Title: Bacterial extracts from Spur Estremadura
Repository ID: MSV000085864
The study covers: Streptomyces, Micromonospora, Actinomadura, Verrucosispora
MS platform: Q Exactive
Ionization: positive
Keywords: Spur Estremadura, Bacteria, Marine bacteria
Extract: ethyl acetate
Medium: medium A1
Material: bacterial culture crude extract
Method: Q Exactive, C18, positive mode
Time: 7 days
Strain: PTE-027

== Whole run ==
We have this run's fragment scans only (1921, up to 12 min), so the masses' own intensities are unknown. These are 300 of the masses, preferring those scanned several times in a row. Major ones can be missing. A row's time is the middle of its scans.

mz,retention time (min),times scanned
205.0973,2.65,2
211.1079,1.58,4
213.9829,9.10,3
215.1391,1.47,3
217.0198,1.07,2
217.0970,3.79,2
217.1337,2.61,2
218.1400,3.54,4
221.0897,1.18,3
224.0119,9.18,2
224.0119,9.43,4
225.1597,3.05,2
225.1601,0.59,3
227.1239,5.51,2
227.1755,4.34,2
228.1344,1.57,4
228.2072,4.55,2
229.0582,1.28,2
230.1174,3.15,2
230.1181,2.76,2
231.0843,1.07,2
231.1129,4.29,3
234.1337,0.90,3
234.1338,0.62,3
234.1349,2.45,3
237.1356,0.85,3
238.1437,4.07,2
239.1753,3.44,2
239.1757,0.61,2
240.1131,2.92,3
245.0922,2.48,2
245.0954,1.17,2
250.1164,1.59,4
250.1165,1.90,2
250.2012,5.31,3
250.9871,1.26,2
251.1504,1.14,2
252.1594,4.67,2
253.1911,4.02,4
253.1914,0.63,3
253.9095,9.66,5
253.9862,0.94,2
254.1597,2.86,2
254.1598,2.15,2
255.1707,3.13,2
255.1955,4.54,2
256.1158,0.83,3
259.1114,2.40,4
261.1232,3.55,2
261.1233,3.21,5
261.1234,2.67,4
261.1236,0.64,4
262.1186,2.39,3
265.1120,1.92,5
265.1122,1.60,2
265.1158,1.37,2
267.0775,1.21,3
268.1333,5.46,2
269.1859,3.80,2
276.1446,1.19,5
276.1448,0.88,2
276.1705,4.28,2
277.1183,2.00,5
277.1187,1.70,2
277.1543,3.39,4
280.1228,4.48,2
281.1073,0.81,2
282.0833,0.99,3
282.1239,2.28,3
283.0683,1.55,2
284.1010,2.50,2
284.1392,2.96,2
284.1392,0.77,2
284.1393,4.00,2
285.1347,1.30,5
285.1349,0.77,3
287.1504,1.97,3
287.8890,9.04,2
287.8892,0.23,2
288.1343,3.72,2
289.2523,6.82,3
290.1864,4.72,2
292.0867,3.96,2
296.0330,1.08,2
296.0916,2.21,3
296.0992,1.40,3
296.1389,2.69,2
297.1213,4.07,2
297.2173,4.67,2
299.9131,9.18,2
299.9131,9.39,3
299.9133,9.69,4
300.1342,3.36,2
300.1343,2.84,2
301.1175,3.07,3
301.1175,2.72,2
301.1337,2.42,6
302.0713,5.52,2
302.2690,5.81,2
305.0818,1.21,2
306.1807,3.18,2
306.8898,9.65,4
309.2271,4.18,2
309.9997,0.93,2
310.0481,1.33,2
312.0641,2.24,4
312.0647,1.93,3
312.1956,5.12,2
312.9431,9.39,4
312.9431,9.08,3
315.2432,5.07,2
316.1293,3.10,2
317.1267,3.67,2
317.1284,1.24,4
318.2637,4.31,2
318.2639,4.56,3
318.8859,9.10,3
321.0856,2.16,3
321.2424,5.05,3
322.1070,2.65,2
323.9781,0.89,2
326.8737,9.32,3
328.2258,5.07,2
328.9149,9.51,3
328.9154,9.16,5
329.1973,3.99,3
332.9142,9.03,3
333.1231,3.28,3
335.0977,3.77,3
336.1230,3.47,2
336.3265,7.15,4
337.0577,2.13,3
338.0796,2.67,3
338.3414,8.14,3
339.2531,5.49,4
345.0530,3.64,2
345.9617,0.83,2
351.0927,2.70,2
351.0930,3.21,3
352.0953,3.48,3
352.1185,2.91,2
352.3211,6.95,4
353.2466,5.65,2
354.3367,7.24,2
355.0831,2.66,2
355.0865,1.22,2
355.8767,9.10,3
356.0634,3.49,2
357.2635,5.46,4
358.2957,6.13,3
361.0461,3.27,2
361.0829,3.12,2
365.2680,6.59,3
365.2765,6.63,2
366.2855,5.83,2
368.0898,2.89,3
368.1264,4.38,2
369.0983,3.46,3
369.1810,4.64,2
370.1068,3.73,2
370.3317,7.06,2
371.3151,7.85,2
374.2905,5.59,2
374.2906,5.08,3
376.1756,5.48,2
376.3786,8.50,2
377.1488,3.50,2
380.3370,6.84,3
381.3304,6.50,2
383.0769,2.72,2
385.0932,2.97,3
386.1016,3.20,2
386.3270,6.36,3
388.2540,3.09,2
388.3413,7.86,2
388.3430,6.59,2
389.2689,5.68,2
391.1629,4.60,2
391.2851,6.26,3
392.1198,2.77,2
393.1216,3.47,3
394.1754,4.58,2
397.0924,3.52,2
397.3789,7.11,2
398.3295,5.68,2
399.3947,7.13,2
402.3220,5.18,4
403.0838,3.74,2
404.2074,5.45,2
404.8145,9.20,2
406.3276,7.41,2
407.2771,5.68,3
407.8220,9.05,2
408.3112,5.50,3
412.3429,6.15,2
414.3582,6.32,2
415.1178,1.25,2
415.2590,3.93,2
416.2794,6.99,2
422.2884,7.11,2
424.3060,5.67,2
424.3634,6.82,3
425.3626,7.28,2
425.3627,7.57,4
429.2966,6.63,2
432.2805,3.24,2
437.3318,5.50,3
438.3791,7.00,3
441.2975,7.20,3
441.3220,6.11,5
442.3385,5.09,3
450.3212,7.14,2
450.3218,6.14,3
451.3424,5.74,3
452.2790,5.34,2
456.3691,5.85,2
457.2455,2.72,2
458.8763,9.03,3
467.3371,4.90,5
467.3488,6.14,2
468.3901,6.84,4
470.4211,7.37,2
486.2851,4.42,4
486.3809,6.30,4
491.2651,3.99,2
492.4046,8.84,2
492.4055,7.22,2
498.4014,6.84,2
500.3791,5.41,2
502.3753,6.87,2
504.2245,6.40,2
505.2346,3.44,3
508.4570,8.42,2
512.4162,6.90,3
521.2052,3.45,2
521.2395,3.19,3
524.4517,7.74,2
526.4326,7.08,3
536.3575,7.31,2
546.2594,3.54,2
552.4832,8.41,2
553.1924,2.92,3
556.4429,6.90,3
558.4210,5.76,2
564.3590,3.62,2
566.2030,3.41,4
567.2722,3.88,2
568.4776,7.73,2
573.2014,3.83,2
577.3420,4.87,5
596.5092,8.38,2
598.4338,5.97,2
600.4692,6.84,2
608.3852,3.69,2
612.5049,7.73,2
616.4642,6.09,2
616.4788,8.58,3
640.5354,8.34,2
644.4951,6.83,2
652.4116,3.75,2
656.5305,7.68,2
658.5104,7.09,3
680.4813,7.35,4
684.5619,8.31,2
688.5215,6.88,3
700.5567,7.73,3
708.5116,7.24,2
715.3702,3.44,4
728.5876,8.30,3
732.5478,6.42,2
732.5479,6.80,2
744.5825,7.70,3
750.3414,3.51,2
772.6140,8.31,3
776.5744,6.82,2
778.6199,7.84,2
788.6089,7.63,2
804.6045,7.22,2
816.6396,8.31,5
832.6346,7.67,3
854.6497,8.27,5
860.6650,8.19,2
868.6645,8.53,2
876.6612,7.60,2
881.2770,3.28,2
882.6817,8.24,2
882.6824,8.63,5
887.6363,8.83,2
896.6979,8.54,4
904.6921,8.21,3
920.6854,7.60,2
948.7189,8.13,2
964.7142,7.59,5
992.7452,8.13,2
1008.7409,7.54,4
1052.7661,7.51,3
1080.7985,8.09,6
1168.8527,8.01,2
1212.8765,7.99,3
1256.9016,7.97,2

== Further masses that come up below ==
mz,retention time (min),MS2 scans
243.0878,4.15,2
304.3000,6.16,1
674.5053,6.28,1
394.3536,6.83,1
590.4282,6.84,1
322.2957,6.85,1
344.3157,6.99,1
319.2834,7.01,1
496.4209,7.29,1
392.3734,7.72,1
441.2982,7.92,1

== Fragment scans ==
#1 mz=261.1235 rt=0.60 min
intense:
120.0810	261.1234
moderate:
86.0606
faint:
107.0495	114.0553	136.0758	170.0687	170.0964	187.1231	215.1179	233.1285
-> Tentative: cyclo(-L-Phe-D-6-Hyp) (C14H16N2O3, [M+H]+), O=C1C(Cc2ccccc2)NC(=O)C2(O)CCCN12, or a close isomer. The isomer cyclo(Phe-4-Hyp) (O=C1NC(Cc2ccccc2)C(=O)N2CC(O)CC12) fits about as well. (Organic acids and derivatives / Carboxylic acids and derivatives).
Peak assignments:
86.0606 = C4H8NO+
114.0553 = C5H8NO2+
120.0810 = C8H10N+
170.0964 = C12H12N+ (C2H5NO3 lost)
187.1231 = C12H15N2+ (C2H2O3 lost)
215.1179 = C13H15N2O+ (CH2O2 lost)
261.1234 = precursor

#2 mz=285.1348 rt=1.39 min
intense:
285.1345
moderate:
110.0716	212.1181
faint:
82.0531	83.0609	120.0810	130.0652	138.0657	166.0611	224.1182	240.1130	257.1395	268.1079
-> Likely CYCLO(-HIS-PHE), O=C1NC(Cc2cnc[nH]2)C(=O)NC1Cc1ccccc1 or a close isomer (C15H16N4O2, [M+H]+).
Peak assignments:
83.0609 = C4H7N2+
110.0716 = C5H8N3+
120.0810 = C8H10N+
166.0611 = C7H8N3O2+
212.1181 = C13H14N3+ (C2H3NO2 lost)
240.1130 = C14H14N3O+ (CH3NO lost)
257.1395 = C14H17N4O+ (CO lost)
268.1079 = C15H14N3O2+ (NH3 lost)
285.1345 = precursor

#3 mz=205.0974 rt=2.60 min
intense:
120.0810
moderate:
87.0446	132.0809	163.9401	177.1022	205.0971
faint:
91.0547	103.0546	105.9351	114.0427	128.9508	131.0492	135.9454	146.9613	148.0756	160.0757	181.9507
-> [M+H]+ of C11H12N2O2; a weak lead is O=C1CNC(=O)C(Cc2ccccc2)N1 or something close to it. Likely class: Carboxylic acids and derivatives.
Peak assignments:
87.0446 = C4H7O2+
91.0547 = C7H7+
120.0810 = C8H10N+ (C3H3NO2 lost)
131.0492 = C9H7O+ (C2H6N2O lost)
132.0809 = C9H10N+ (C2H3NO2 lost)
148.0756 = C9H10NO+ (C2H3NO lost)
160.0757 = C10H10NO+ (CH3NO lost)
177.1022 = C10H13N2O+ (CO lost)
205.0971 = precursor

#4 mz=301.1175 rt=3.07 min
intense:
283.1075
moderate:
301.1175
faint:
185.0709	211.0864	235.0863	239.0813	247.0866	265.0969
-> Tentatively 3,4,5-trihydroxy-1-(9H-pyrido[3,4-b]indol-1-yl)pentan-1-one, O=C(CC(O)C(O)CO)c1nccc2c1[nH]c1ccccc12 (C16H16N2O4, [M+H]+).
Chance of each structure for C16H16N2O4 [M+H]+:
3,4,5-trihydroxy-1-(9H-pyrido[3,4-b]indol-1-yl)pentan-1-one, O=C(CC(O)C(O)CO)c1nccc2c1[nH]c1ccccc12 (0.64)
3,4,5-trihydroxy-2-(9H-pyrido[3,4-b]indol-1-yl)pentanal, O=CC(c1nccc2c1[nH]c1ccccc12)C(O)C(O)CO (0.03)
none of these (0.33)
Peak assignments:
185.0709 = C11H9N2O+
211.0864 = C13H11N2O+ (C3H6O3 lost)
239.0813 = C14H11N2O2+ (C2H6O2 lost)
247.0866 = C16H11N2O+ (3 H2O lost)
265.0969 = C16H13N2O2+ (2 H2O lost)
283.1075 = C16H15N2O3+ (H2O lost)
301.1175 = precursor

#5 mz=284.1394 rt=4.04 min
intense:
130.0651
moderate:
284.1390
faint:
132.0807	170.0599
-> [M+H]+ of cyclo(L-Trp-L-Pro) (C16H17N3O2); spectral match. O=C1NC(Cc2c[nH]c3ccccc23)C(=O)N2CCCC12 Regioisomers cannot be ruled out by MS2.
Peak assignments:
130.0651 = C9H8N+ indolylmethyl (quinolinium)
132.0807 = C9H10N+
170.0599 = C11H8NO+
284.1390 = precursor

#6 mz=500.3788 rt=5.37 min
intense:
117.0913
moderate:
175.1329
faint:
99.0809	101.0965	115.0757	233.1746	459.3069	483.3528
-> [M+NH4]+ of C24H50O9, probably PPG (8), CC(O)COC(C)COC(C)COC(C)COC(C)COC(C)COC(C)COC(C)CO. Likely class: Organooxygen compounds.
Chance of each structure for C24H50O9 [M+NH4]+:
PPG (8), CC(O)COC(C)COC(C)COC(C)COC(C)COC(C)COC(C)COC(C)CO (0.77)
OCCCOCCCOCCCOCCCOCCCOCCCOCCCOCCCO (0.05)
CC(O)COC(C)COC(C)COC(C)COCC(C)OCC(C)OCC(C)OCC(C)O (0.04)
none of these (0.14)
Peak assignments:
115.0757 = C6H11O2+
117.0913 = C6H13O2+
175.1329 = C9H19O3+
233.1746 = C12H25O4+
483.3528 = C24H51O9+ (NH3 lost)

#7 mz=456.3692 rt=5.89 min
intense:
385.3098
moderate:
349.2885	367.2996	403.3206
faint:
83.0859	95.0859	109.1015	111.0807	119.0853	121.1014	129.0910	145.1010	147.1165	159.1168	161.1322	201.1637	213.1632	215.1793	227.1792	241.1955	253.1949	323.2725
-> [M+NH4]+ of C26H46O5; a weak lead is CC(O)C(O)CCC(C)C1CCC2C3C(O)CC4CC(O)CCC4(C)C3CC(O)C12C or something close to it.
Chance of each structure for C26H46O5 [M+NH4]+:
CC(O)C(O)CCC(C)C1CCC2C3C(O)CC4CC(O)CCC4(C)C3CC(O)C12C (0.22)
CC(CCC(O)CCO)C1CCC2C3C(O)CC4CC(O)CCC4(C)C3CC(O)C12C (0.13)
none of these (0.65)
Peak assignments:
83.0859 = C6H11+
95.0859 = C7H11+
109.1015 = C8H13+
111.0807 = C7H11O+
119.0853 = C9H11+
121.1014 = C9H13+
129.0910 = C7H13O2+
145.1010 = C11H13+
147.1165 = C11H15+
159.1168 = C12H15+
161.1322 = C12H17+
201.1637 = C15H21+
213.1632 = C16H21+
215.1793 = C16H23+
227.1792 = C17H23+
241.1955 = C18H25+
323.2725 = C24H35+
367.2996 = C26H39O+
385.3098 = C26H41O2+
403.3206 = C26H43O3+ (2 H2O + NH3 lost)

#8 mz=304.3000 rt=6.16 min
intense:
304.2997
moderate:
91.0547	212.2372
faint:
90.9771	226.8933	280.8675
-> [M]+ of C21H38N: Benzododecinium, CCCCCCCCCCCC[N+](C)(C)Cc1ccccc1, or an isomer much like it.
Peak assignments:
91.0547 = C7H7+
212.2372 = C14H30N+ (C7H8 lost)
304.2997 = precursor

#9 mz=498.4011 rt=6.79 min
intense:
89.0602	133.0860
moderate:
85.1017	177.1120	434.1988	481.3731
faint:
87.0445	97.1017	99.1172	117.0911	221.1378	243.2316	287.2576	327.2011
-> [M+NH4]+ of C25H52O8; a weak lead is CCCCCCCCCCCOCCOCCOCCOCCOCCOCCOCCO or something close to it. Likely class: Organooxygen compounds.
Peak assignments:
85.1017 = C6H13+
89.0602 = C4H9O2+
117.0911 = C6H13O2+
133.0860 = C6H13O3+
177.1120 = C8H17O4+
243.2316 = C15H31O2+
327.2011 = C14H31O8+
481.3731 = C25H53O8+ (NH3 lost)

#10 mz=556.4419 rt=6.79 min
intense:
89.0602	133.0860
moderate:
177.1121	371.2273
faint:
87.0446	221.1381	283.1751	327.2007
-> Likely Octaethylene glycol monododecyl ether, CCCCCCCCCCCCOCCOCCOCCOCCOCCOCCOCCOCCO or a close isomer (C28H58O9, [M+NH4]+). Likely class: Organooxygen compounds.
Peak assignments:
89.0602 = C4H9O2+
133.0860 = C6H13O3+
177.1121 = C8H17O4+
283.1751 = C12H27O7+
371.2273 = C16H35O9+

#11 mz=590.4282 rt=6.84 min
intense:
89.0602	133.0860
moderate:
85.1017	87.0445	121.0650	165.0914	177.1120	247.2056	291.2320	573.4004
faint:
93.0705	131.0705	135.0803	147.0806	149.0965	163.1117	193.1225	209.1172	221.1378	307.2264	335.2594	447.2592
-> [M+NH4]+ of C31H56O9; a weak lead is CCCCCCCCCc1ccc(OCCOCCOCCOCCOCCOCCOCCOCCO)cc1 or something close to it.
Chance of each structure for C31H56O9 [M+NH4]+:
CCCCCCCCCc1ccc(OCCOCCOCCOCCOCCOCCOCCOCCO)cc1 (0.30)
CCCCCCC(C)(C)c1ccc(OCCOCCOCCOCCOCCOCCOCCOCCO)cc1 (0.20)
none of these (0.50)
Peak assignments:
85.1017 = C6H13+
87.0445 = C4H7O2+
121.0650 = C8H9O+
135.0803 = C9H11O+
147.0806 = C10H11O+
149.0965 = C10H13O+
163.1117 = C11H15O+
165.0914 = C10H13O2+
209.1172 = C12H17O3+
247.2056 = C17H27O+
291.2320 = C19H31O2+
307.2264 = C19H31O3+
447.2592 = C22H39O9+
573.4004 = C31H57O9+ (NH3 lost)

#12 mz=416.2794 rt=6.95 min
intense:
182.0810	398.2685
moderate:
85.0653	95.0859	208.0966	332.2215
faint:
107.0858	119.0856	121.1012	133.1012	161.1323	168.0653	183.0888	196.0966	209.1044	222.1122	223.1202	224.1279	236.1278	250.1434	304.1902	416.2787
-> Level 3: C25H37NO4 | [M+H]+ | Piericidin-A1-CD or isomer | CC=C(C)C(O)C(C)C=C(C)C=CCC(C)=CCc1[nH]c(OC)c(OC)c(=O)c1C. Belongs to Prenol lipids.
Peak assignments:
107.0858 = C8H11+
119.0856 = C9H11+
121.1012 = C9H13+
133.1012 = C10H13+
161.1323 = C12H17+
168.0653 = C8H10NO3+
182.0810 = C9H12NO3+
196.0966 = C10H14NO3+
208.0966 = C11H14NO3+
222.1122 = C12H16NO3+
224.1279 = C12H18NO3+
236.1278 = C13H18NO3+
250.1434 = C14H20NO3+
304.1902 = C18H26NO3+
332.2215 = C20H30NO3+ (C5H8O lost)
398.2685 = C25H36NO3+ (H2O lost)
416.2787 = precursor

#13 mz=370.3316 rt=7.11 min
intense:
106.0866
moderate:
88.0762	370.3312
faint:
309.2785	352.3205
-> Likely the lipid FA 18:1 amide of diethanolamine (C22H43NO3, [M+H]+).
Peak assignments:
88.0762 = C4H10NO+
106.0866 = C4H12NO2+
309.2785 = C20H37O2+ (C2H7NO lost)
370.3312 = precursor

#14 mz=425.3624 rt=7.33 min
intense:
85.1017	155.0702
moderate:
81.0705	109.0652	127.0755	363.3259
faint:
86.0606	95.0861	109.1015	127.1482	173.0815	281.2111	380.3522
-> [M+H]+ of C26H48O4, probably DINCH, CC(C)CCCCCCOC(=O)C1CCCCC1C(=O)OCCCCCCC(C)C. Likely class: Fatty Acyls.
Chance of each structure for C26H48O4 [M+H]+:
DINCH, CC(C)CCCCCCOC(=O)C1CCCCC1C(=O)OCCCCCCC(C)C (0.80)
dinonyl cyclohexane-1,2-dicarboxylate, CCCCCCCCCOC(=O)C1CCCCC1C(=O)OCCCCCCCCC (0.04)
none of these (0.16)
Peak assignments:
81.0705 = C6H9+
85.1017 = C6H13+
95.0861 = C7H11+
109.0652 = C7H9O+
109.1015 = C8H13+
127.0755 = C7H11O2+
127.1482 = C9H19+
155.0702 = C8H11O3+
173.0815 = C8H13O4+
363.3259 = C24H43O2+ (C2H6O2 lost)

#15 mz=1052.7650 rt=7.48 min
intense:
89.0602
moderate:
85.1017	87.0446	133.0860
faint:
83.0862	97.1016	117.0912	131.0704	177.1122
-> [M+NH4]+ of C52H106O19; a weak lead is CCCCCCCCCCCCCCCCOCCOCCOCCOCCOCCOCCOCCOCCOCCOCCOCCOCCOCCOCCOCCOCCOCCOCCO or something close to it. Likely class: Organooxygen compounds.
Peak assignments:
85.1017 = C6H13+
87.0446 = C4H7O2+
89.0602 = C4H9O2+
97.1016 = C7H13+
117.0912 = C6H13O2+
131.0704 = C6H11O3+
133.0860 = C6H13O3+
177.1122 = C8H17O4+

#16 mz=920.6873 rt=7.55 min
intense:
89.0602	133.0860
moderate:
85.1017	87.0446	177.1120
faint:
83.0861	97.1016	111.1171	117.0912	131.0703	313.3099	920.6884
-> [M+NH4]+ of C46H94O16; a weak lead is CCCCCCCCCCCCCCCCOCCOCCOCCOCCOCCOCCOCCOCCOCCOCCOCCOCCOCCOCCOCCO or something close to it. Likely class: Organooxygen compounds.
Chance of each structure for C46H94O16 [M+NH4]+:
CCCCCCCCCCCCCCCCOCCOCCOCCOCCOCCOCCOCCOCCOCCOCCOCCOCCOCCOCCOCCO (0.37)
none of these (0.63)
Peak assignments:
83.0861 = C6H11+
85.1017 = C6H13+
87.0446 = C4H7O2+
89.0602 = C4H9O2+
97.1016 = C7H13+
117.0912 = C6H13O2+
131.0703 = C6H11O3+
133.0860 = C6H13O3+
177.1120 = C8H17O4+
920.6884 = precursor

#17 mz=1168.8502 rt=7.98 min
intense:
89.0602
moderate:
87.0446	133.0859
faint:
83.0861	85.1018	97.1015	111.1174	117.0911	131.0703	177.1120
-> [M+NH4]+ of C58H118O21; a weak lead is CCCCCCCCCCCCCCCCCCOCCOCCOCCOCCOCCOCCOCCOCCOCCOCCOCCOCCOCCOCCOCCOCCOCCOCCOCCOCCO or something close to it.
Peak assignments:
83.0861 = C6H11+
85.1018 = C6H13+
87.0446 = C4H7O2+
89.0602 = C4H9O2+
97.1015 = C7H13+
117.0911 = C6H13O2+
131.0703 = C6H11O3+
133.0859 = C6H13O3+
177.1120 = C8H17O4+

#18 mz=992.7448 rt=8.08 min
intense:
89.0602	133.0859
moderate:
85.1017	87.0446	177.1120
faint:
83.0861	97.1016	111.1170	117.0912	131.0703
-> [M+NH4]+ of C50H102O17; a weak lead is CCCCCCCCCCCCCCCCCCOCCOCCOCCOCCOCCOCCOCCOCCOCCOCCOCCOCCOCCOCCOCCOCCO or something close to it.
Peak assignments:
83.0861 = C6H11+
85.1017 = C6H13+
87.0446 = C4H7O2+
89.0602 = C4H9O2+
97.1016 = C7H13+
117.0912 = C6H13O2+
131.0703 = C6H11O3+
133.0859 = C6H13O3+
177.1120 = C8H17O4+

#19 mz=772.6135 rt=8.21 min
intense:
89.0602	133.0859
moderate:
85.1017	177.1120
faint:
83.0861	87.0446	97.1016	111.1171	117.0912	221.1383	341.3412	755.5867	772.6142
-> Likely CCCCCCCCCCCCCCCCCCOCCOCCOCCOCCOCCOCCOCCOCCOCCOCCOCCO or a close isomer (C40H82O12, [M+NH4]+). Likely class: Organooxygen compounds.
Peak assignments:
83.0861 = C6H11+
85.1017 = C6H13+
87.0446 = C4H7O2+
89.0602 = C4H9O2+
97.1016 = C7H13+
111.1171 = C8H15+
117.0912 = C6H13O2+
133.0859 = C6H13O3+
177.1120 = C8H17O4+
341.3412 = C22H45O2+
755.5867 = C40H83O12+ (NH3 lost)
772.6142 = precursor

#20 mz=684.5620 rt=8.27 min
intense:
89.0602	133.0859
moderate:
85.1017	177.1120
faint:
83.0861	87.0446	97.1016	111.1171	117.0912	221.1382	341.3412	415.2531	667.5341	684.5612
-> [M+NH4]+ of C36H74O10; a weak lead is CCCCCCCCCCCCCCCCCCOCCOCCOCCOCCOCCOCCOCCOCCOCCO or something close to it. Likely class: Organooxygen compounds.
Peak assignments:
83.0861 = C6H11+
85.1017 = C6H13+
87.0446 = C4H7O2+
97.1016 = C7H13+
111.1171 = C8H15+
117.0912 = C6H13O2+
341.3412 = C22H45O2+
667.5341 = C36H75O10+ (NH3 lost)
684.5612 = precursor

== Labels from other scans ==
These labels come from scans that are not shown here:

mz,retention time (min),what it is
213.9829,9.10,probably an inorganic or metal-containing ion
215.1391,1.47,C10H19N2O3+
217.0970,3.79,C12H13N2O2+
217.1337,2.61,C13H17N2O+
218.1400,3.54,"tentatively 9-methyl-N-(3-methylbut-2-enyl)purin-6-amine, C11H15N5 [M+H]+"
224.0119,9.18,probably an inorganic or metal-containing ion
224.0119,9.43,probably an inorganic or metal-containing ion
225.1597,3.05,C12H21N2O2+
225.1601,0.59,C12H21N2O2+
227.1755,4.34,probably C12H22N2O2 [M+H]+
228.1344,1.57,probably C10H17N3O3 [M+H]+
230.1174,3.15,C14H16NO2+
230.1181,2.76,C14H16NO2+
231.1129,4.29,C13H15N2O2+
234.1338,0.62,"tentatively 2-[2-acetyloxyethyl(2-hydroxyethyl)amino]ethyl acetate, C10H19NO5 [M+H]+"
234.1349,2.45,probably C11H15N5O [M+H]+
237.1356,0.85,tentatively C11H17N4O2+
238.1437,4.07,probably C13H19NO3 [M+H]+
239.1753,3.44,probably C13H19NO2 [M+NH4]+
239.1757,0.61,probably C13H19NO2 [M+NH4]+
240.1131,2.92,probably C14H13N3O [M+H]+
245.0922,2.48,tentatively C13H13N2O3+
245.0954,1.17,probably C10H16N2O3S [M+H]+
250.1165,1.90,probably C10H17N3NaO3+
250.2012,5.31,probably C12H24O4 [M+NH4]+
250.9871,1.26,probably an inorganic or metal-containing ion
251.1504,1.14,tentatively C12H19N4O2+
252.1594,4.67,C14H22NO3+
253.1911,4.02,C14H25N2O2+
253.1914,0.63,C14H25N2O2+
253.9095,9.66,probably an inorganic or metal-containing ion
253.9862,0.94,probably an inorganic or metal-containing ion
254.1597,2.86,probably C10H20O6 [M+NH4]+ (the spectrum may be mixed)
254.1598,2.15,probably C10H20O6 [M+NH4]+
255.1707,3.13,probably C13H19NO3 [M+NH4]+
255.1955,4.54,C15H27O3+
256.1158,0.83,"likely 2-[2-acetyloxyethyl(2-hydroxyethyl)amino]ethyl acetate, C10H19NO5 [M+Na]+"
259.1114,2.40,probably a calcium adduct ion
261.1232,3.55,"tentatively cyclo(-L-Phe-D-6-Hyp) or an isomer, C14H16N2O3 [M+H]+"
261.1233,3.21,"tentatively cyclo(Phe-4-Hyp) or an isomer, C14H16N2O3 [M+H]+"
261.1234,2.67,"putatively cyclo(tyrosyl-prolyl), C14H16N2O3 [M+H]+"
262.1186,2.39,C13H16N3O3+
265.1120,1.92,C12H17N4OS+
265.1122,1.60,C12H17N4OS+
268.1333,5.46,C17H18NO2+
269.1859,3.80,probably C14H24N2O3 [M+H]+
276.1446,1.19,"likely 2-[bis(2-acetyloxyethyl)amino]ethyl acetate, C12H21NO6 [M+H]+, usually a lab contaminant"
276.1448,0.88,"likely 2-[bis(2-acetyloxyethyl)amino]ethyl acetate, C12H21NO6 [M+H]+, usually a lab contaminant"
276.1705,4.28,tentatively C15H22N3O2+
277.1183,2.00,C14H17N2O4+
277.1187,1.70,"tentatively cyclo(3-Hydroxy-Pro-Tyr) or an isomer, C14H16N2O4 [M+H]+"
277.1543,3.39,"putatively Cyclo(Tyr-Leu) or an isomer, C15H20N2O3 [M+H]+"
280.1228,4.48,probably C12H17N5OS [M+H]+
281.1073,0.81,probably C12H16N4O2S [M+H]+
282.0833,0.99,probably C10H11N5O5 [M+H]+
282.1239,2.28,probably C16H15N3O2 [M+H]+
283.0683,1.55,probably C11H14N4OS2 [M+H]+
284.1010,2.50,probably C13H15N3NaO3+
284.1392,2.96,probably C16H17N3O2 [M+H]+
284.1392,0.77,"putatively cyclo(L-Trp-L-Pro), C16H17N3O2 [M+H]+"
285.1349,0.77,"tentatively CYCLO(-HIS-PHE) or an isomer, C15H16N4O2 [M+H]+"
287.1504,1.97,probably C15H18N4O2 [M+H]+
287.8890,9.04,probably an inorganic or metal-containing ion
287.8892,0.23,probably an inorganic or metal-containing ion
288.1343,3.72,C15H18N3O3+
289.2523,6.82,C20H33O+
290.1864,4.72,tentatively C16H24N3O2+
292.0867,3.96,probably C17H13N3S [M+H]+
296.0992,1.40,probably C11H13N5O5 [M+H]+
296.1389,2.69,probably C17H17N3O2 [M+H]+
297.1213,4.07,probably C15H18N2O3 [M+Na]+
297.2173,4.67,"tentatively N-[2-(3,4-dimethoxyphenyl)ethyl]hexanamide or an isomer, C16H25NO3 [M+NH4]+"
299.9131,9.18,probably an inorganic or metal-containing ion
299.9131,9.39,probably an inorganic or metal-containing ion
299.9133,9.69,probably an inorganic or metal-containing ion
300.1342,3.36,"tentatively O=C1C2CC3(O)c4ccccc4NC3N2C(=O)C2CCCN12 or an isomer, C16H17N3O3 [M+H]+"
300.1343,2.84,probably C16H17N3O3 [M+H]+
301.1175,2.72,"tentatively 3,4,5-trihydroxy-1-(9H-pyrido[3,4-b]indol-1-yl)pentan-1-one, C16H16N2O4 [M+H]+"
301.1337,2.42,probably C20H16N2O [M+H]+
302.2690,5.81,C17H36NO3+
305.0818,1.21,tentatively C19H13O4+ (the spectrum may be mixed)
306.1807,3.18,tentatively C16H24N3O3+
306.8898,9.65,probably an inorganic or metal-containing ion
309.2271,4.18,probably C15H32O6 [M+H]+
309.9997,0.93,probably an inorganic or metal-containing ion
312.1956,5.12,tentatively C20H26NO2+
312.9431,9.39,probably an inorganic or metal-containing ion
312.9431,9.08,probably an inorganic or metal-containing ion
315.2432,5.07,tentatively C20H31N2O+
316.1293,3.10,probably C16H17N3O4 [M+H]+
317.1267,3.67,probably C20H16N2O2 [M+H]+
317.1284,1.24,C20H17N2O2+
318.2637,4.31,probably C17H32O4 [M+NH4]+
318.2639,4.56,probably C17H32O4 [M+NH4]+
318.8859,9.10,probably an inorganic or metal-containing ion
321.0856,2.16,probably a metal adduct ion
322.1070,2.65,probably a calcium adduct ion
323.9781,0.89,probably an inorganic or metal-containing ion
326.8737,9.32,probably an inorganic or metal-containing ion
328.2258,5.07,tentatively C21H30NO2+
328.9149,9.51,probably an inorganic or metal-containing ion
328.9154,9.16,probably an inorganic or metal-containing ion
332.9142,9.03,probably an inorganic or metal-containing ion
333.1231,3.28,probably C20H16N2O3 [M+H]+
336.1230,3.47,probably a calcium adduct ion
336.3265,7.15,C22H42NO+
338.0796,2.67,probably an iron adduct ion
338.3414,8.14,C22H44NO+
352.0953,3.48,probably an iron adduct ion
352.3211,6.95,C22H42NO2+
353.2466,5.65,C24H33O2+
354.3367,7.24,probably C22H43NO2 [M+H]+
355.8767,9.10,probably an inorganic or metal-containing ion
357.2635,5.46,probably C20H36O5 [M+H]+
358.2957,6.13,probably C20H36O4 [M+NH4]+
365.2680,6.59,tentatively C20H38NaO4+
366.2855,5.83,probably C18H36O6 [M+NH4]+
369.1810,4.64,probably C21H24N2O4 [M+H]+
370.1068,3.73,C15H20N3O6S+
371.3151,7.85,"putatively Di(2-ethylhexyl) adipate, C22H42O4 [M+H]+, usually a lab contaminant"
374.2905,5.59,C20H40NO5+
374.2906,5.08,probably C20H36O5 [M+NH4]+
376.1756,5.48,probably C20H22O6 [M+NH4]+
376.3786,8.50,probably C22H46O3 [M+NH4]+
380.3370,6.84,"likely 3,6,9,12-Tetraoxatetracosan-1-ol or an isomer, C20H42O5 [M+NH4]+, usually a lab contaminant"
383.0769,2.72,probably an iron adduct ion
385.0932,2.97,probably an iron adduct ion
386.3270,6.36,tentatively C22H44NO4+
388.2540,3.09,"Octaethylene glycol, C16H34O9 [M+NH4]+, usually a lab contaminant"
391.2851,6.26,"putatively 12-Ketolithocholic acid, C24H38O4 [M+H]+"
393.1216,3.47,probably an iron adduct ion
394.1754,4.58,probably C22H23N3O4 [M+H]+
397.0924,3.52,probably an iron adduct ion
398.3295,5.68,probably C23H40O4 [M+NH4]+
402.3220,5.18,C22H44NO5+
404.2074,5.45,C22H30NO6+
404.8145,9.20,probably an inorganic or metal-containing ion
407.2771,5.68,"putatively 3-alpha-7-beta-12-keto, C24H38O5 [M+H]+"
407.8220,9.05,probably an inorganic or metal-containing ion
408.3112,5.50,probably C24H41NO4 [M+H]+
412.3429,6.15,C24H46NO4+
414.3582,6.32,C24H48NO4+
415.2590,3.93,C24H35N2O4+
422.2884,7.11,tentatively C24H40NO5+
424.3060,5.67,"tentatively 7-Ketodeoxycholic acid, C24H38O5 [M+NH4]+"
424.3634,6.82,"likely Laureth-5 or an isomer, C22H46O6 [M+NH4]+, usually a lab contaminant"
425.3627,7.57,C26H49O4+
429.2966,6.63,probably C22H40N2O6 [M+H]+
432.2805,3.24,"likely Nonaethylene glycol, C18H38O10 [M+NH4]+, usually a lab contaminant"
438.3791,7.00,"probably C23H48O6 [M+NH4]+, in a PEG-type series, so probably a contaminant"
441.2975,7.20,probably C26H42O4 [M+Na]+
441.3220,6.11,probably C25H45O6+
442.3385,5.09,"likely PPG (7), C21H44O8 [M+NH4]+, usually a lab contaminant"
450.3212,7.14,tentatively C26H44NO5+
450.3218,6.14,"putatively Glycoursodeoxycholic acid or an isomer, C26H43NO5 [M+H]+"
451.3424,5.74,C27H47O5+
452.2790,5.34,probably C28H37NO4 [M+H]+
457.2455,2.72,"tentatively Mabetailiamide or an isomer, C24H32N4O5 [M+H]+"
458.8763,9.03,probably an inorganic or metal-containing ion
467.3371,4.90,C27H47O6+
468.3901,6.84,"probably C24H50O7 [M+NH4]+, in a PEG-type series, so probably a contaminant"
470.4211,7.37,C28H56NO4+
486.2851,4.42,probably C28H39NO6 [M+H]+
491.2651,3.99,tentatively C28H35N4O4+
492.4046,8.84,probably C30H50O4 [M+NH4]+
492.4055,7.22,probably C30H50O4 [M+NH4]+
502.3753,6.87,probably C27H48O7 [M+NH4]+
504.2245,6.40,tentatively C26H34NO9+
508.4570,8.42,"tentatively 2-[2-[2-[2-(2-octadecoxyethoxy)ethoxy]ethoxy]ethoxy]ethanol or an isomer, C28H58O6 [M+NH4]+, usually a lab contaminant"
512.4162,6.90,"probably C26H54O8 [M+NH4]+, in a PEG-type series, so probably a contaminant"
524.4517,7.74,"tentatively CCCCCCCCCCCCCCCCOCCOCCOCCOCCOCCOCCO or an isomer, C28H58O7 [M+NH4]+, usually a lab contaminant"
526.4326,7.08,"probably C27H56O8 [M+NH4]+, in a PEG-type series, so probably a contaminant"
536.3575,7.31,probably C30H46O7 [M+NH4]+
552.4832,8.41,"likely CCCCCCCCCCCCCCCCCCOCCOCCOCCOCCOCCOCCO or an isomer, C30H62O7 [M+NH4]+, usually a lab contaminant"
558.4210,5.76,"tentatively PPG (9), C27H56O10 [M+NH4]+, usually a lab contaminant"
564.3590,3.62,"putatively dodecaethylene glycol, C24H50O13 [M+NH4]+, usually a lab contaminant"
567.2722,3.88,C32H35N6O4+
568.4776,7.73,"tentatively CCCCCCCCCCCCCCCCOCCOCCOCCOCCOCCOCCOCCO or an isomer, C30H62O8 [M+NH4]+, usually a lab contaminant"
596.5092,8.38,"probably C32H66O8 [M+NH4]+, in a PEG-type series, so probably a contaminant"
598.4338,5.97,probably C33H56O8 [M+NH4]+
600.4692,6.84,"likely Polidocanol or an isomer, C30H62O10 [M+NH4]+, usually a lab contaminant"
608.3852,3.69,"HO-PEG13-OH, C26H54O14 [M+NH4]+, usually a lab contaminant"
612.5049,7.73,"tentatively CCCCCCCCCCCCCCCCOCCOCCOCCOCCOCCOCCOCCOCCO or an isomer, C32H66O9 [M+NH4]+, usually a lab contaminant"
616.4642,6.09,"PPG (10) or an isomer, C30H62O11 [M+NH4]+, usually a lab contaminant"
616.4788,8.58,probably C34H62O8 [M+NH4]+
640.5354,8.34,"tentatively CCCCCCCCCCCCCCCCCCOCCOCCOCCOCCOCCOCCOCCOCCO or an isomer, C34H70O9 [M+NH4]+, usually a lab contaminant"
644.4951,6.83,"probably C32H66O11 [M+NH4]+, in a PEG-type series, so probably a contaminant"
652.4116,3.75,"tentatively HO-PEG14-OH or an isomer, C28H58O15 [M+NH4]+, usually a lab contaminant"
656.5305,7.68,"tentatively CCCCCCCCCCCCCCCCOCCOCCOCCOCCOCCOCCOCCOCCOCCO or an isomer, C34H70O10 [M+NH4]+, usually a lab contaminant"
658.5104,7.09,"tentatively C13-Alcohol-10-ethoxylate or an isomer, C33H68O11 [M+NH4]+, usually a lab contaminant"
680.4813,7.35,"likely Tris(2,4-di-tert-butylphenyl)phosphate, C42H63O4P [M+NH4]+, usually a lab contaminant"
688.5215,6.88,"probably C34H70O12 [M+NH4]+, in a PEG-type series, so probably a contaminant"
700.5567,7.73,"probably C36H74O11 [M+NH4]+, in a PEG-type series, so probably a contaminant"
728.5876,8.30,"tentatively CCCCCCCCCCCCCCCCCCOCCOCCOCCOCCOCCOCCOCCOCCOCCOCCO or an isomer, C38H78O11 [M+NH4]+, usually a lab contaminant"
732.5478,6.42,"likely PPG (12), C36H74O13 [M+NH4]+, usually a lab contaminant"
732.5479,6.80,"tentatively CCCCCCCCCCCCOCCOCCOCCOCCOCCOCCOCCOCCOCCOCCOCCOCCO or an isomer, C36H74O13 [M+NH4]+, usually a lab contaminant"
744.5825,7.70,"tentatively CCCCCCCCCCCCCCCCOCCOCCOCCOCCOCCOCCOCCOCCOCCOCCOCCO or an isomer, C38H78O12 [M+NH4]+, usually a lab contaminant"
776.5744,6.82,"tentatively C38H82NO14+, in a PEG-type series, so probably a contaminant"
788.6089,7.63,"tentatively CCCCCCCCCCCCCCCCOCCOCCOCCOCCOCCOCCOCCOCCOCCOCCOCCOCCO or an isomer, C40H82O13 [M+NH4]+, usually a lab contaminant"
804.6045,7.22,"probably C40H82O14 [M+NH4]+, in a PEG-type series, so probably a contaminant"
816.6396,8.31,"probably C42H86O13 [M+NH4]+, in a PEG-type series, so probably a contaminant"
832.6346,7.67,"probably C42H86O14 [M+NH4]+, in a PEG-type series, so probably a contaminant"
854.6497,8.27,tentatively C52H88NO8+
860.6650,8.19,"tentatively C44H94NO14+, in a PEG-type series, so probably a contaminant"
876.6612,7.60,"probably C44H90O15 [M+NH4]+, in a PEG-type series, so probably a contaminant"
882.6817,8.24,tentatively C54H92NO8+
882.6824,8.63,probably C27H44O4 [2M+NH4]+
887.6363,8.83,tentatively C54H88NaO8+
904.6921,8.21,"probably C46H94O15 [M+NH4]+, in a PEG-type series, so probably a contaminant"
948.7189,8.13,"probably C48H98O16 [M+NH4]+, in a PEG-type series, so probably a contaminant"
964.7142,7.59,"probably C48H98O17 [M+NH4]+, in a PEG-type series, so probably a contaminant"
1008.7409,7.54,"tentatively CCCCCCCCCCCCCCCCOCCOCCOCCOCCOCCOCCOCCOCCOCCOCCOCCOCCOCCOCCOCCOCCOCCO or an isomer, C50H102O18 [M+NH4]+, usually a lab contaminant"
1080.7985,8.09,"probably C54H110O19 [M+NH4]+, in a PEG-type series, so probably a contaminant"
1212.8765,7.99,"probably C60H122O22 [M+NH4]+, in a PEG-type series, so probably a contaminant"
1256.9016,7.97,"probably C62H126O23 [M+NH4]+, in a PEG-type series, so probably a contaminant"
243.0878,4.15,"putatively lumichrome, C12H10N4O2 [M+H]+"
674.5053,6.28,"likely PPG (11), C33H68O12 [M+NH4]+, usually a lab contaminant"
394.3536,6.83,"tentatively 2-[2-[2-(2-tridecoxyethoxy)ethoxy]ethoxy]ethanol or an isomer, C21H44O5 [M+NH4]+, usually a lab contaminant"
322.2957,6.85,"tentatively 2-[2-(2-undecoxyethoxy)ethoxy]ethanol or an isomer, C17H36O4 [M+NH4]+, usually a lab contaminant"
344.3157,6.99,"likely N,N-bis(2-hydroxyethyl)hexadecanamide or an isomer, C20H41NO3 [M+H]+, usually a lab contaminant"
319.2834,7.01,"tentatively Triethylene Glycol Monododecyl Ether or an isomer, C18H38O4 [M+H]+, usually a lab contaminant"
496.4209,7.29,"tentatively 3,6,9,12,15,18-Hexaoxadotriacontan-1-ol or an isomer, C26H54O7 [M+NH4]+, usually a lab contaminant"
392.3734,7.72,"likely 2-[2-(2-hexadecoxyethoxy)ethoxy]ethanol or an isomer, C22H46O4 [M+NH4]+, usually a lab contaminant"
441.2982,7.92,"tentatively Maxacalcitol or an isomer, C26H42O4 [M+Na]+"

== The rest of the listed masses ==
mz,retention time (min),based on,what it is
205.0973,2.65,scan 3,"tentatively O=C1CNC(=O)C(Cc2ccccc2)N1 or an isomer, C11H12N2O2 [M+H]+"
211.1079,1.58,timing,probably [M+H-NH3]+ of the molecule that gives 228.1344 (C10H17N3O3)
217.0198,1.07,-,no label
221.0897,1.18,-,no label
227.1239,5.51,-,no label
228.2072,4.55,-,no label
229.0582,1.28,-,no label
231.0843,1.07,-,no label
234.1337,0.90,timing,probably [M+H]+ of the molecule that gives 256.1158 (C10H19NO5)
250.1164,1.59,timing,probably [M+Na]+ of the molecule that gives 228.1344 (C10H17N3O3)
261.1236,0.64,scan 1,"tentatively cyclo(-L-Phe-D-6-Hyp) or an isomer, C14H16N2O3 [M+H]+"
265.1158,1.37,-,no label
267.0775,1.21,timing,probably [M+Na]+ of the molecule that gives 245.0954 (C10H16N2O3S)
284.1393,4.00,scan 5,"putatively cyclo(L-Trp-L-Pro), C16H17N3O2 [M+H]+"
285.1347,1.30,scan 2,"likely CYCLO(-HIS-PHE) or an isomer, C15H16N4O2 [M+H]+"
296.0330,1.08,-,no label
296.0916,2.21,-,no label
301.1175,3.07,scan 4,"tentatively 3,4,5-trihydroxy-1-(9H-pyrido[3,4-b]indol-1-yl)pentan-1-one, C16H16N2O4 [M+H]+"
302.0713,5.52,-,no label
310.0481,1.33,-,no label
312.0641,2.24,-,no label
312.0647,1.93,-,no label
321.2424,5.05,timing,probably [M+H-2H2O]+ of the molecule that gives 374.2906 (C20H36O5)
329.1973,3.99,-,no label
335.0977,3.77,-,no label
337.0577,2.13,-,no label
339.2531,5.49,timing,probably [M+H-H2O]+ of the molecule that gives 357.2635 (C20H36O5)
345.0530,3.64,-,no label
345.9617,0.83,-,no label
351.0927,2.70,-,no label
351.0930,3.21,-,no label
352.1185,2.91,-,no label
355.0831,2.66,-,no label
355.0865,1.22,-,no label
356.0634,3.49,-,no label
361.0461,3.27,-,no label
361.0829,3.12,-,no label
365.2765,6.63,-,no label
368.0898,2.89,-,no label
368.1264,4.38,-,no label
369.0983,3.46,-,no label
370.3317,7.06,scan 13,"likely FA 18:1 amide of diethanolamine, C22H43NO3 [M+H]+, usually a lab contaminant"
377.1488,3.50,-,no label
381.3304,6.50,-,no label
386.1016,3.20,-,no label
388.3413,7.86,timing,"probably [M+NH4]+ of the molecule that gives 371.3151 (putatively Di(2-ethylhexyl) adipate), usually a lab contaminant"
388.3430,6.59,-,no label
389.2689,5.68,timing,probably [M+H-H2O]+ of the molecule that gives 424.3060 (tentatively 7-Ketodeoxycholic acid)
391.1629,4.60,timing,probably [M+Na]+ of the molecule that gives 369.1810 (C21H24N2O4)
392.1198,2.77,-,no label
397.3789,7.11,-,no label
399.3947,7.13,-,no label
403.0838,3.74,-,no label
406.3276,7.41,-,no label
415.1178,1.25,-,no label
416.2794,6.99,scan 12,"tentatively Piericidin-A1-CD or an isomer, C25H37NO4 [M+H]+"
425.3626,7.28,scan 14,"likely DINCH, C26H48O4 [M+H]+, usually a lab contaminant"
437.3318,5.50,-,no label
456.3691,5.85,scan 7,"tentatively CC(O)C(O)CCC(C)C1CCC2C3C(O)CC4CC(O)CCC4(C)C3CC(O)C12C or an isomer, C26H46O5 [M+NH4]+"
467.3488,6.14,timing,probably [M+NH4]+ of the molecule that gives 450.3218 (putatively Glycoursodeoxycholic acid or an isomer)
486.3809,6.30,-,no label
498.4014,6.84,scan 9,"tentatively CCCCCCCCCCCOCCOCCOCCOCCOCCOCCOCCO or an isomer, C25H52O8 [M+NH4]+, usually a lab contaminant"
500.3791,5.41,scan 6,"likely PPG (8), C24H50O9 [M+NH4]+, usually a lab contaminant"
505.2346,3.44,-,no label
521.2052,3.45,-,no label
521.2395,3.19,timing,probably [2M+H]+ of the molecule that gives 261.1233 (tentatively cyclo(Phe-4-Hyp) or an isomer)
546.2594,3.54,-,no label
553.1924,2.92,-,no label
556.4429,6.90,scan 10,"likely Octaethylene glycol monododecyl ether or an isomer, C28H58O9 [M+NH4]+, usually a lab contaminant"
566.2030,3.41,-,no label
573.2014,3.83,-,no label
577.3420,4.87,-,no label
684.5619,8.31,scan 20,"tentatively CCCCCCCCCCCCCCCCCCOCCOCCOCCOCCOCCOCCOCCOCCOCCO or an isomer, C36H74O10 [M+NH4]+, usually a lab contaminant"
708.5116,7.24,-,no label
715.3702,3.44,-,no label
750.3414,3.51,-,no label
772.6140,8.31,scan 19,"likely CCCCCCCCCCCCCCCCCCOCCOCCOCCOCCOCCOCCOCCOCCOCCOCCOCCO or an isomer, C40H82O12 [M+NH4]+, usually a lab contaminant"
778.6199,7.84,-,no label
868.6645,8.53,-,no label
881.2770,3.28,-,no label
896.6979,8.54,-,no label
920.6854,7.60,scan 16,"tentatively CCCCCCCCCCCCCCCCOCCOCCOCCOCCOCCOCCOCCOCCOCCOCCOCCOCCOCCOCCOCCO or an isomer, C46H94O16 [M+NH4]+, usually a lab contaminant"
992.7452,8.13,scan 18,"tentatively CCCCCCCCCCCCCCCCCCOCCOCCOCCOCCOCCOCCOCCOCCOCCOCCOCCOCCOCCOCCOCCOCCO or an isomer, C50H102O17 [M+NH4]+, usually a lab contaminant"
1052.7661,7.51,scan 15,"tentatively CCCCCCCCCCCCCCCCOCCOCCOCCOCCOCCOCCOCCOCCOCCOCCOCCOCCOCCOCCOCCOCCOCCOCCO or an isomer, C52H106O19 [M+NH4]+, usually a lab contaminant"
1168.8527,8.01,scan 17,"tentatively CCCCCCCCCCCCCCCCCCOCCOCCOCCOCCOCCOCCOCCOCCOCCOCCOCCOCCOCCOCCOCCOCCOCCOCCOCCOCCO or an isomer, C58H118O21 [M+NH4]+, usually a lab contaminant"
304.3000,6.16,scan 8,"Benzododecinium or an isomer, C21H38N [M]+, usually a lab contaminant"
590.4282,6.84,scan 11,"tentatively CCCCCCCCCc1ccc(OCCOCCOCCOCCOCCOCCOCCOCCO)cc1 or an isomer, C31H56O9 [M+NH4]+, usually a lab contaminant"

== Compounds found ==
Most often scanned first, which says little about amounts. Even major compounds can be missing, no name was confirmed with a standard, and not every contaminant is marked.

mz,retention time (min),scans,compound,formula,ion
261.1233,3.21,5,tentatively cyclo(Phe-4-Hyp) or an isomer,C14H16N2O3,[M+H]+
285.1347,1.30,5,likely CYCLO(-HIS-PHE) or an isomer,C15H16N4O2,[M+H]+
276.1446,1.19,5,"likely 2-[bis(2-acetyloxyethyl)amino]ethyl acetate, usually a lab contaminant",C12H21NO6,[M+H]+
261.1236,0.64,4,tentatively cyclo(-L-Phe-D-6-Hyp) or an isomer,C14H16N2O3,[M+H]+
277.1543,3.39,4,putatively Cyclo(Tyr-Leu) or an isomer,C15H20N2O3,[M+H]+
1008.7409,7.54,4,"tentatively CCCCCCCCCCCCCCCCOCCOCCOCCOCCOCCOCCOCCOCCOCCOCCOCCOCCOCCOCCOCCOCCOCCO or an isomer, usually a lab contaminant",C50H102O18,[M+NH4]+
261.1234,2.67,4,putatively cyclo(tyrosyl-prolyl),C14H16N2O3,[M+H]+
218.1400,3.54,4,tentatively 9-methyl-N-(3-methylbut-2-enyl)purin-6-amine,C11H15N5,[M+H]+
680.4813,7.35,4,"likely Tris(2,4-di-tert-butylphenyl)phosphate, usually a lab contaminant",C42H63O4P,[M+NH4]+
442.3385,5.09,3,"likely PPG (7), usually a lab contaminant",C21H44O8,[M+NH4]+
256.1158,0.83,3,likely 2-[2-acetyloxyethyl(2-hydroxyethyl)amino]ethyl acetate,C10H19NO5,[M+Na]+
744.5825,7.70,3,"tentatively CCCCCCCCCCCCCCCCOCCOCCOCCOCCOCCOCCOCCOCCOCCOCCOCCO or an isomer, usually a lab contaminant",C38H78O12,[M+NH4]+
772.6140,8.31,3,"likely CCCCCCCCCCCCCCCCCCOCCOCCOCCOCCOCCOCCOCCOCCOCCOCCOCCO or an isomer, usually a lab contaminant",C40H82O12,[M+NH4]+
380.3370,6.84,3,"likely 3,6,9,12-Tetraoxatetracosan-1-ol or an isomer, usually a lab contaminant",C20H42O5,[M+NH4]+
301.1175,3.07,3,"tentatively 3,4,5-trihydroxy-1-(9H-pyrido[3,4-b]indol-1-yl)pentan-1-one",C16H16N2O4,[M+H]+
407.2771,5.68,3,putatively 3-alpha-7-beta-12-keto,C24H38O5,[M+H]+
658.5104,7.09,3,"tentatively C13-Alcohol-10-ethoxylate or an isomer, usually a lab contaminant",C33H68O11,[M+NH4]+
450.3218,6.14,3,putatively Glycoursodeoxycholic acid or an isomer,C26H43NO5,[M+H]+
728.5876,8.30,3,"tentatively CCCCCCCCCCCCCCCCCCOCCOCCOCCOCCOCCOCCOCCOCCOCCOCCO or an isomer, usually a lab contaminant",C38H78O11,[M+NH4]+
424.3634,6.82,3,"likely Laureth-5 or an isomer, usually a lab contaminant",C22H46O6,[M+NH4]+
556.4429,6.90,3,"likely Octaethylene glycol monododecyl ether or an isomer, usually a lab contaminant",C28H58O9,[M+NH4]+
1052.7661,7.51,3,"tentatively CCCCCCCCCCCCCCCCOCCOCCOCCOCCOCCOCCOCCOCCOCCOCCOCCOCCOCCOCCOCCOCCOCCOCCO or an isomer, usually a lab contaminant",C52H106O19,[M+NH4]+
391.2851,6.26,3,putatively 12-Ketolithocholic acid,C24H38O4,[M+H]+
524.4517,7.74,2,"tentatively CCCCCCCCCCCCCCCCOCCOCCOCCOCCOCCOCCO or an isomer, usually a lab contaminant",C28H58O7,[M+NH4]+
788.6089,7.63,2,"tentatively CCCCCCCCCCCCCCCCOCCOCCOCCOCCOCCOCCOCCOCCOCCOCCOCCOCCO or an isomer, usually a lab contaminant",C40H82O13,[M+NH4]+
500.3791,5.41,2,"likely PPG (8), usually a lab contaminant",C24H50O9,[M+NH4]+
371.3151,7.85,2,"putatively Di(2-ethylhexyl) adipate, usually a lab contaminant",C22H42O4,[M+H]+
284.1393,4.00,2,putatively cyclo(L-Trp-L-Pro),C16H17N3O2,[M+H]+
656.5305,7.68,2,"tentatively CCCCCCCCCCCCCCCCOCCOCCOCCOCCOCCOCCOCCOCCOCCO or an isomer, usually a lab contaminant",C34H70O10,[M+NH4]+
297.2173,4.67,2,"tentatively N-[2-(3,4-dimethoxyphenyl)ethyl]hexanamide or an isomer",C16H25NO3,[M+NH4]+
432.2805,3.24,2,"likely Nonaethylene glycol, usually a lab contaminant",C18H38O10,[M+NH4]+
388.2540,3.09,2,"Octaethylene glycol, usually a lab contaminant",C16H34O9,[M+NH4]+
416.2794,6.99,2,tentatively Piericidin-A1-CD or an isomer,C25H37NO4,[M+H]+
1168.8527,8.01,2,"tentatively CCCCCCCCCCCCCCCCCCOCCOCCOCCOCCOCCOCCOCCOCCOCCOCCOCCOCCOCCOCCOCCOCCOCCOCCOCCOCCO or an isomer, usually a lab contaminant",C58H118O21,[M+NH4]+
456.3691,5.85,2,tentatively CC(O)C(O)CCC(C)C1CCC2C3C(O)CC4CC(O)CCC4(C)C3CC(O)C12C or an isomer,C26H46O5,[M+NH4]+
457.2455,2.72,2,tentatively Mabetailiamide or an isomer,C24H32N4O5,[M+H]+
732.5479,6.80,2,"tentatively CCCCCCCCCCCCOCCOCCOCCOCCOCCOCCOCCOCCOCCOCCOCCOCCO or an isomer, usually a lab contaminant",C36H74O13,[M+NH4]+
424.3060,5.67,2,tentatively 7-Ketodeoxycholic acid,C24H38O5,[M+NH4]+
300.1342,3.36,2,tentatively O=C1C2CC3(O)c4ccccc4NC3N2C(=O)C2CCCN12 or an isomer,C16H17N3O3,[M+H]+
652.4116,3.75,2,"tentatively HO-PEG14-OH or an isomer, usually a lab contaminant",C28H58O15,[M+NH4]+
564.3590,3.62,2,"putatively dodecaethylene glycol, usually a lab contaminant",C24H50O13,[M+NH4]+
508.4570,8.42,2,"tentatively 2-[2-[2-[2-(2-octadecoxyethoxy)ethoxy]ethoxy]ethoxy]ethanol or an isomer, usually a lab contaminant",C28H58O6,[M+NH4]+
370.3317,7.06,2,"likely FA 18:1 amide of diethanolamine, usually a lab contaminant",C22H43NO3,[M+H]+
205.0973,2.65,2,tentatively O=C1CNC(=O)C(Cc2ccccc2)N1 or an isomer,C11H12N2O2,[M+H]+
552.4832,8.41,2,"likely CCCCCCCCCCCCCCCCCCOCCOCCOCCOCCOCCOCCO or an isomer, usually a lab contaminant",C30H62O7,[M+NH4]+
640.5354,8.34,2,"tentatively CCCCCCCCCCCCCCCCCCOCCOCCOCCOCCOCCOCCOCCOCCO or an isomer, usually a lab contaminant",C34H70O9,[M+NH4]+
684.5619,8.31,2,"tentatively CCCCCCCCCCCCCCCCCCOCCOCCOCCOCCOCCOCCOCCOCCOCCO or an isomer, usually a lab contaminant",C36H74O10,[M+NH4]+
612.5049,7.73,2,"tentatively CCCCCCCCCCCCCCCCOCCOCCOCCOCCOCCOCCOCCOCCO or an isomer, usually a lab contaminant",C32H66O9,[M+NH4]+
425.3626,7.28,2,"likely DINCH, usually a lab contaminant",C26H48O4,[M+H]+
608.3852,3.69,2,"HO-PEG13-OH, usually a lab contaminant",C26H54O14,[M+NH4]+
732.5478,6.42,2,"likely PPG (12), usually a lab contaminant",C36H74O13,[M+NH4]+
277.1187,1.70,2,tentatively cyclo(3-Hydroxy-Pro-Tyr) or an isomer,C14H16N2O4,[M+H]+
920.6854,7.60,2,"tentatively CCCCCCCCCCCCCCCCOCCOCCOCCOCCOCCOCCOCCOCCOCCOCCOCCOCCOCCOCCOCCO or an isomer, usually a lab contaminant",C46H94O16,[M+NH4]+
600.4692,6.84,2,"likely Polidocanol or an isomer, usually a lab contaminant",C30H62O10,[M+NH4]+
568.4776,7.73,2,"tentatively CCCCCCCCCCCCCCCCOCCOCCOCCOCCOCCOCCOCCO or an isomer, usually a lab contaminant",C30H62O8,[M+NH4]+
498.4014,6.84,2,"tentatively CCCCCCCCCCCOCCOCCOCCOCCOCCOCCOCCO or an isomer, usually a lab contaminant",C25H52O8,[M+NH4]+
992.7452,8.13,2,"tentatively CCCCCCCCCCCCCCCCCCOCCOCCOCCOCCOCCOCCOCCOCCOCCOCCOCCOCCOCCOCCOCCOCCO or an isomer, usually a lab contaminant",C50H102O17,[M+NH4]+
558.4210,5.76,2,"tentatively PPG (9), usually a lab contaminant",C27H56O10,[M+NH4]+
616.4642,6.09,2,"PPG (10) or an isomer, usually a lab contaminant",C30H62O11,[M+NH4]+
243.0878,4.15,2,putatively lumichrome,C12H10N4O2,[M+H]+
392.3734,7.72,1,"likely 2-[2-(2-hexadecoxyethoxy)ethoxy]ethanol or an isomer, usually a lab contaminant",C22H46O4,[M+NH4]+
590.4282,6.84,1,"tentatively CCCCCCCCCc1ccc(OCCOCCOCCOCCOCCOCCOCCOCCO)cc1 or an isomer, usually a lab contaminant",C31H56O9,[M+NH4]+
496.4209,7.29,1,"tentatively 3,6,9,12,15,18-Hexaoxadotriacontan-1-ol or an isomer, usually a lab contaminant",C26H54O7,[M+NH4]+
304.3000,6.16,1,"Benzododecinium or an isomer, usually a lab contaminant",C21H38N,[M]+
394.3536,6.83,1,"tentatively 2-[2-[2-(2-tridecoxyethoxy)ethoxy]ethoxy]ethanol or an isomer, usually a lab contaminant",C21H44O5,[M+NH4]+
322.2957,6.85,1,"tentatively 2-[2-(2-undecoxyethoxy)ethoxy]ethanol or an isomer, usually a lab contaminant",C17H36O4,[M+NH4]+
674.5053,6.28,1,"likely PPG (11), usually a lab contaminant",C33H68O12,[M+NH4]+
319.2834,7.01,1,"tentatively Triethylene Glycol Monododecyl Ether or an isomer, usually a lab contaminant",C18H38O4,[M+H]+
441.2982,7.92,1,tentatively Maxacalcitol or an isomer,C26H42O4,[M+Na]+
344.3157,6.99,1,"likely N,N-bis(2-hydroxyethyl)hexadecanamide or an isomer, usually a lab contaminant",C20H41NO3,[M+H]+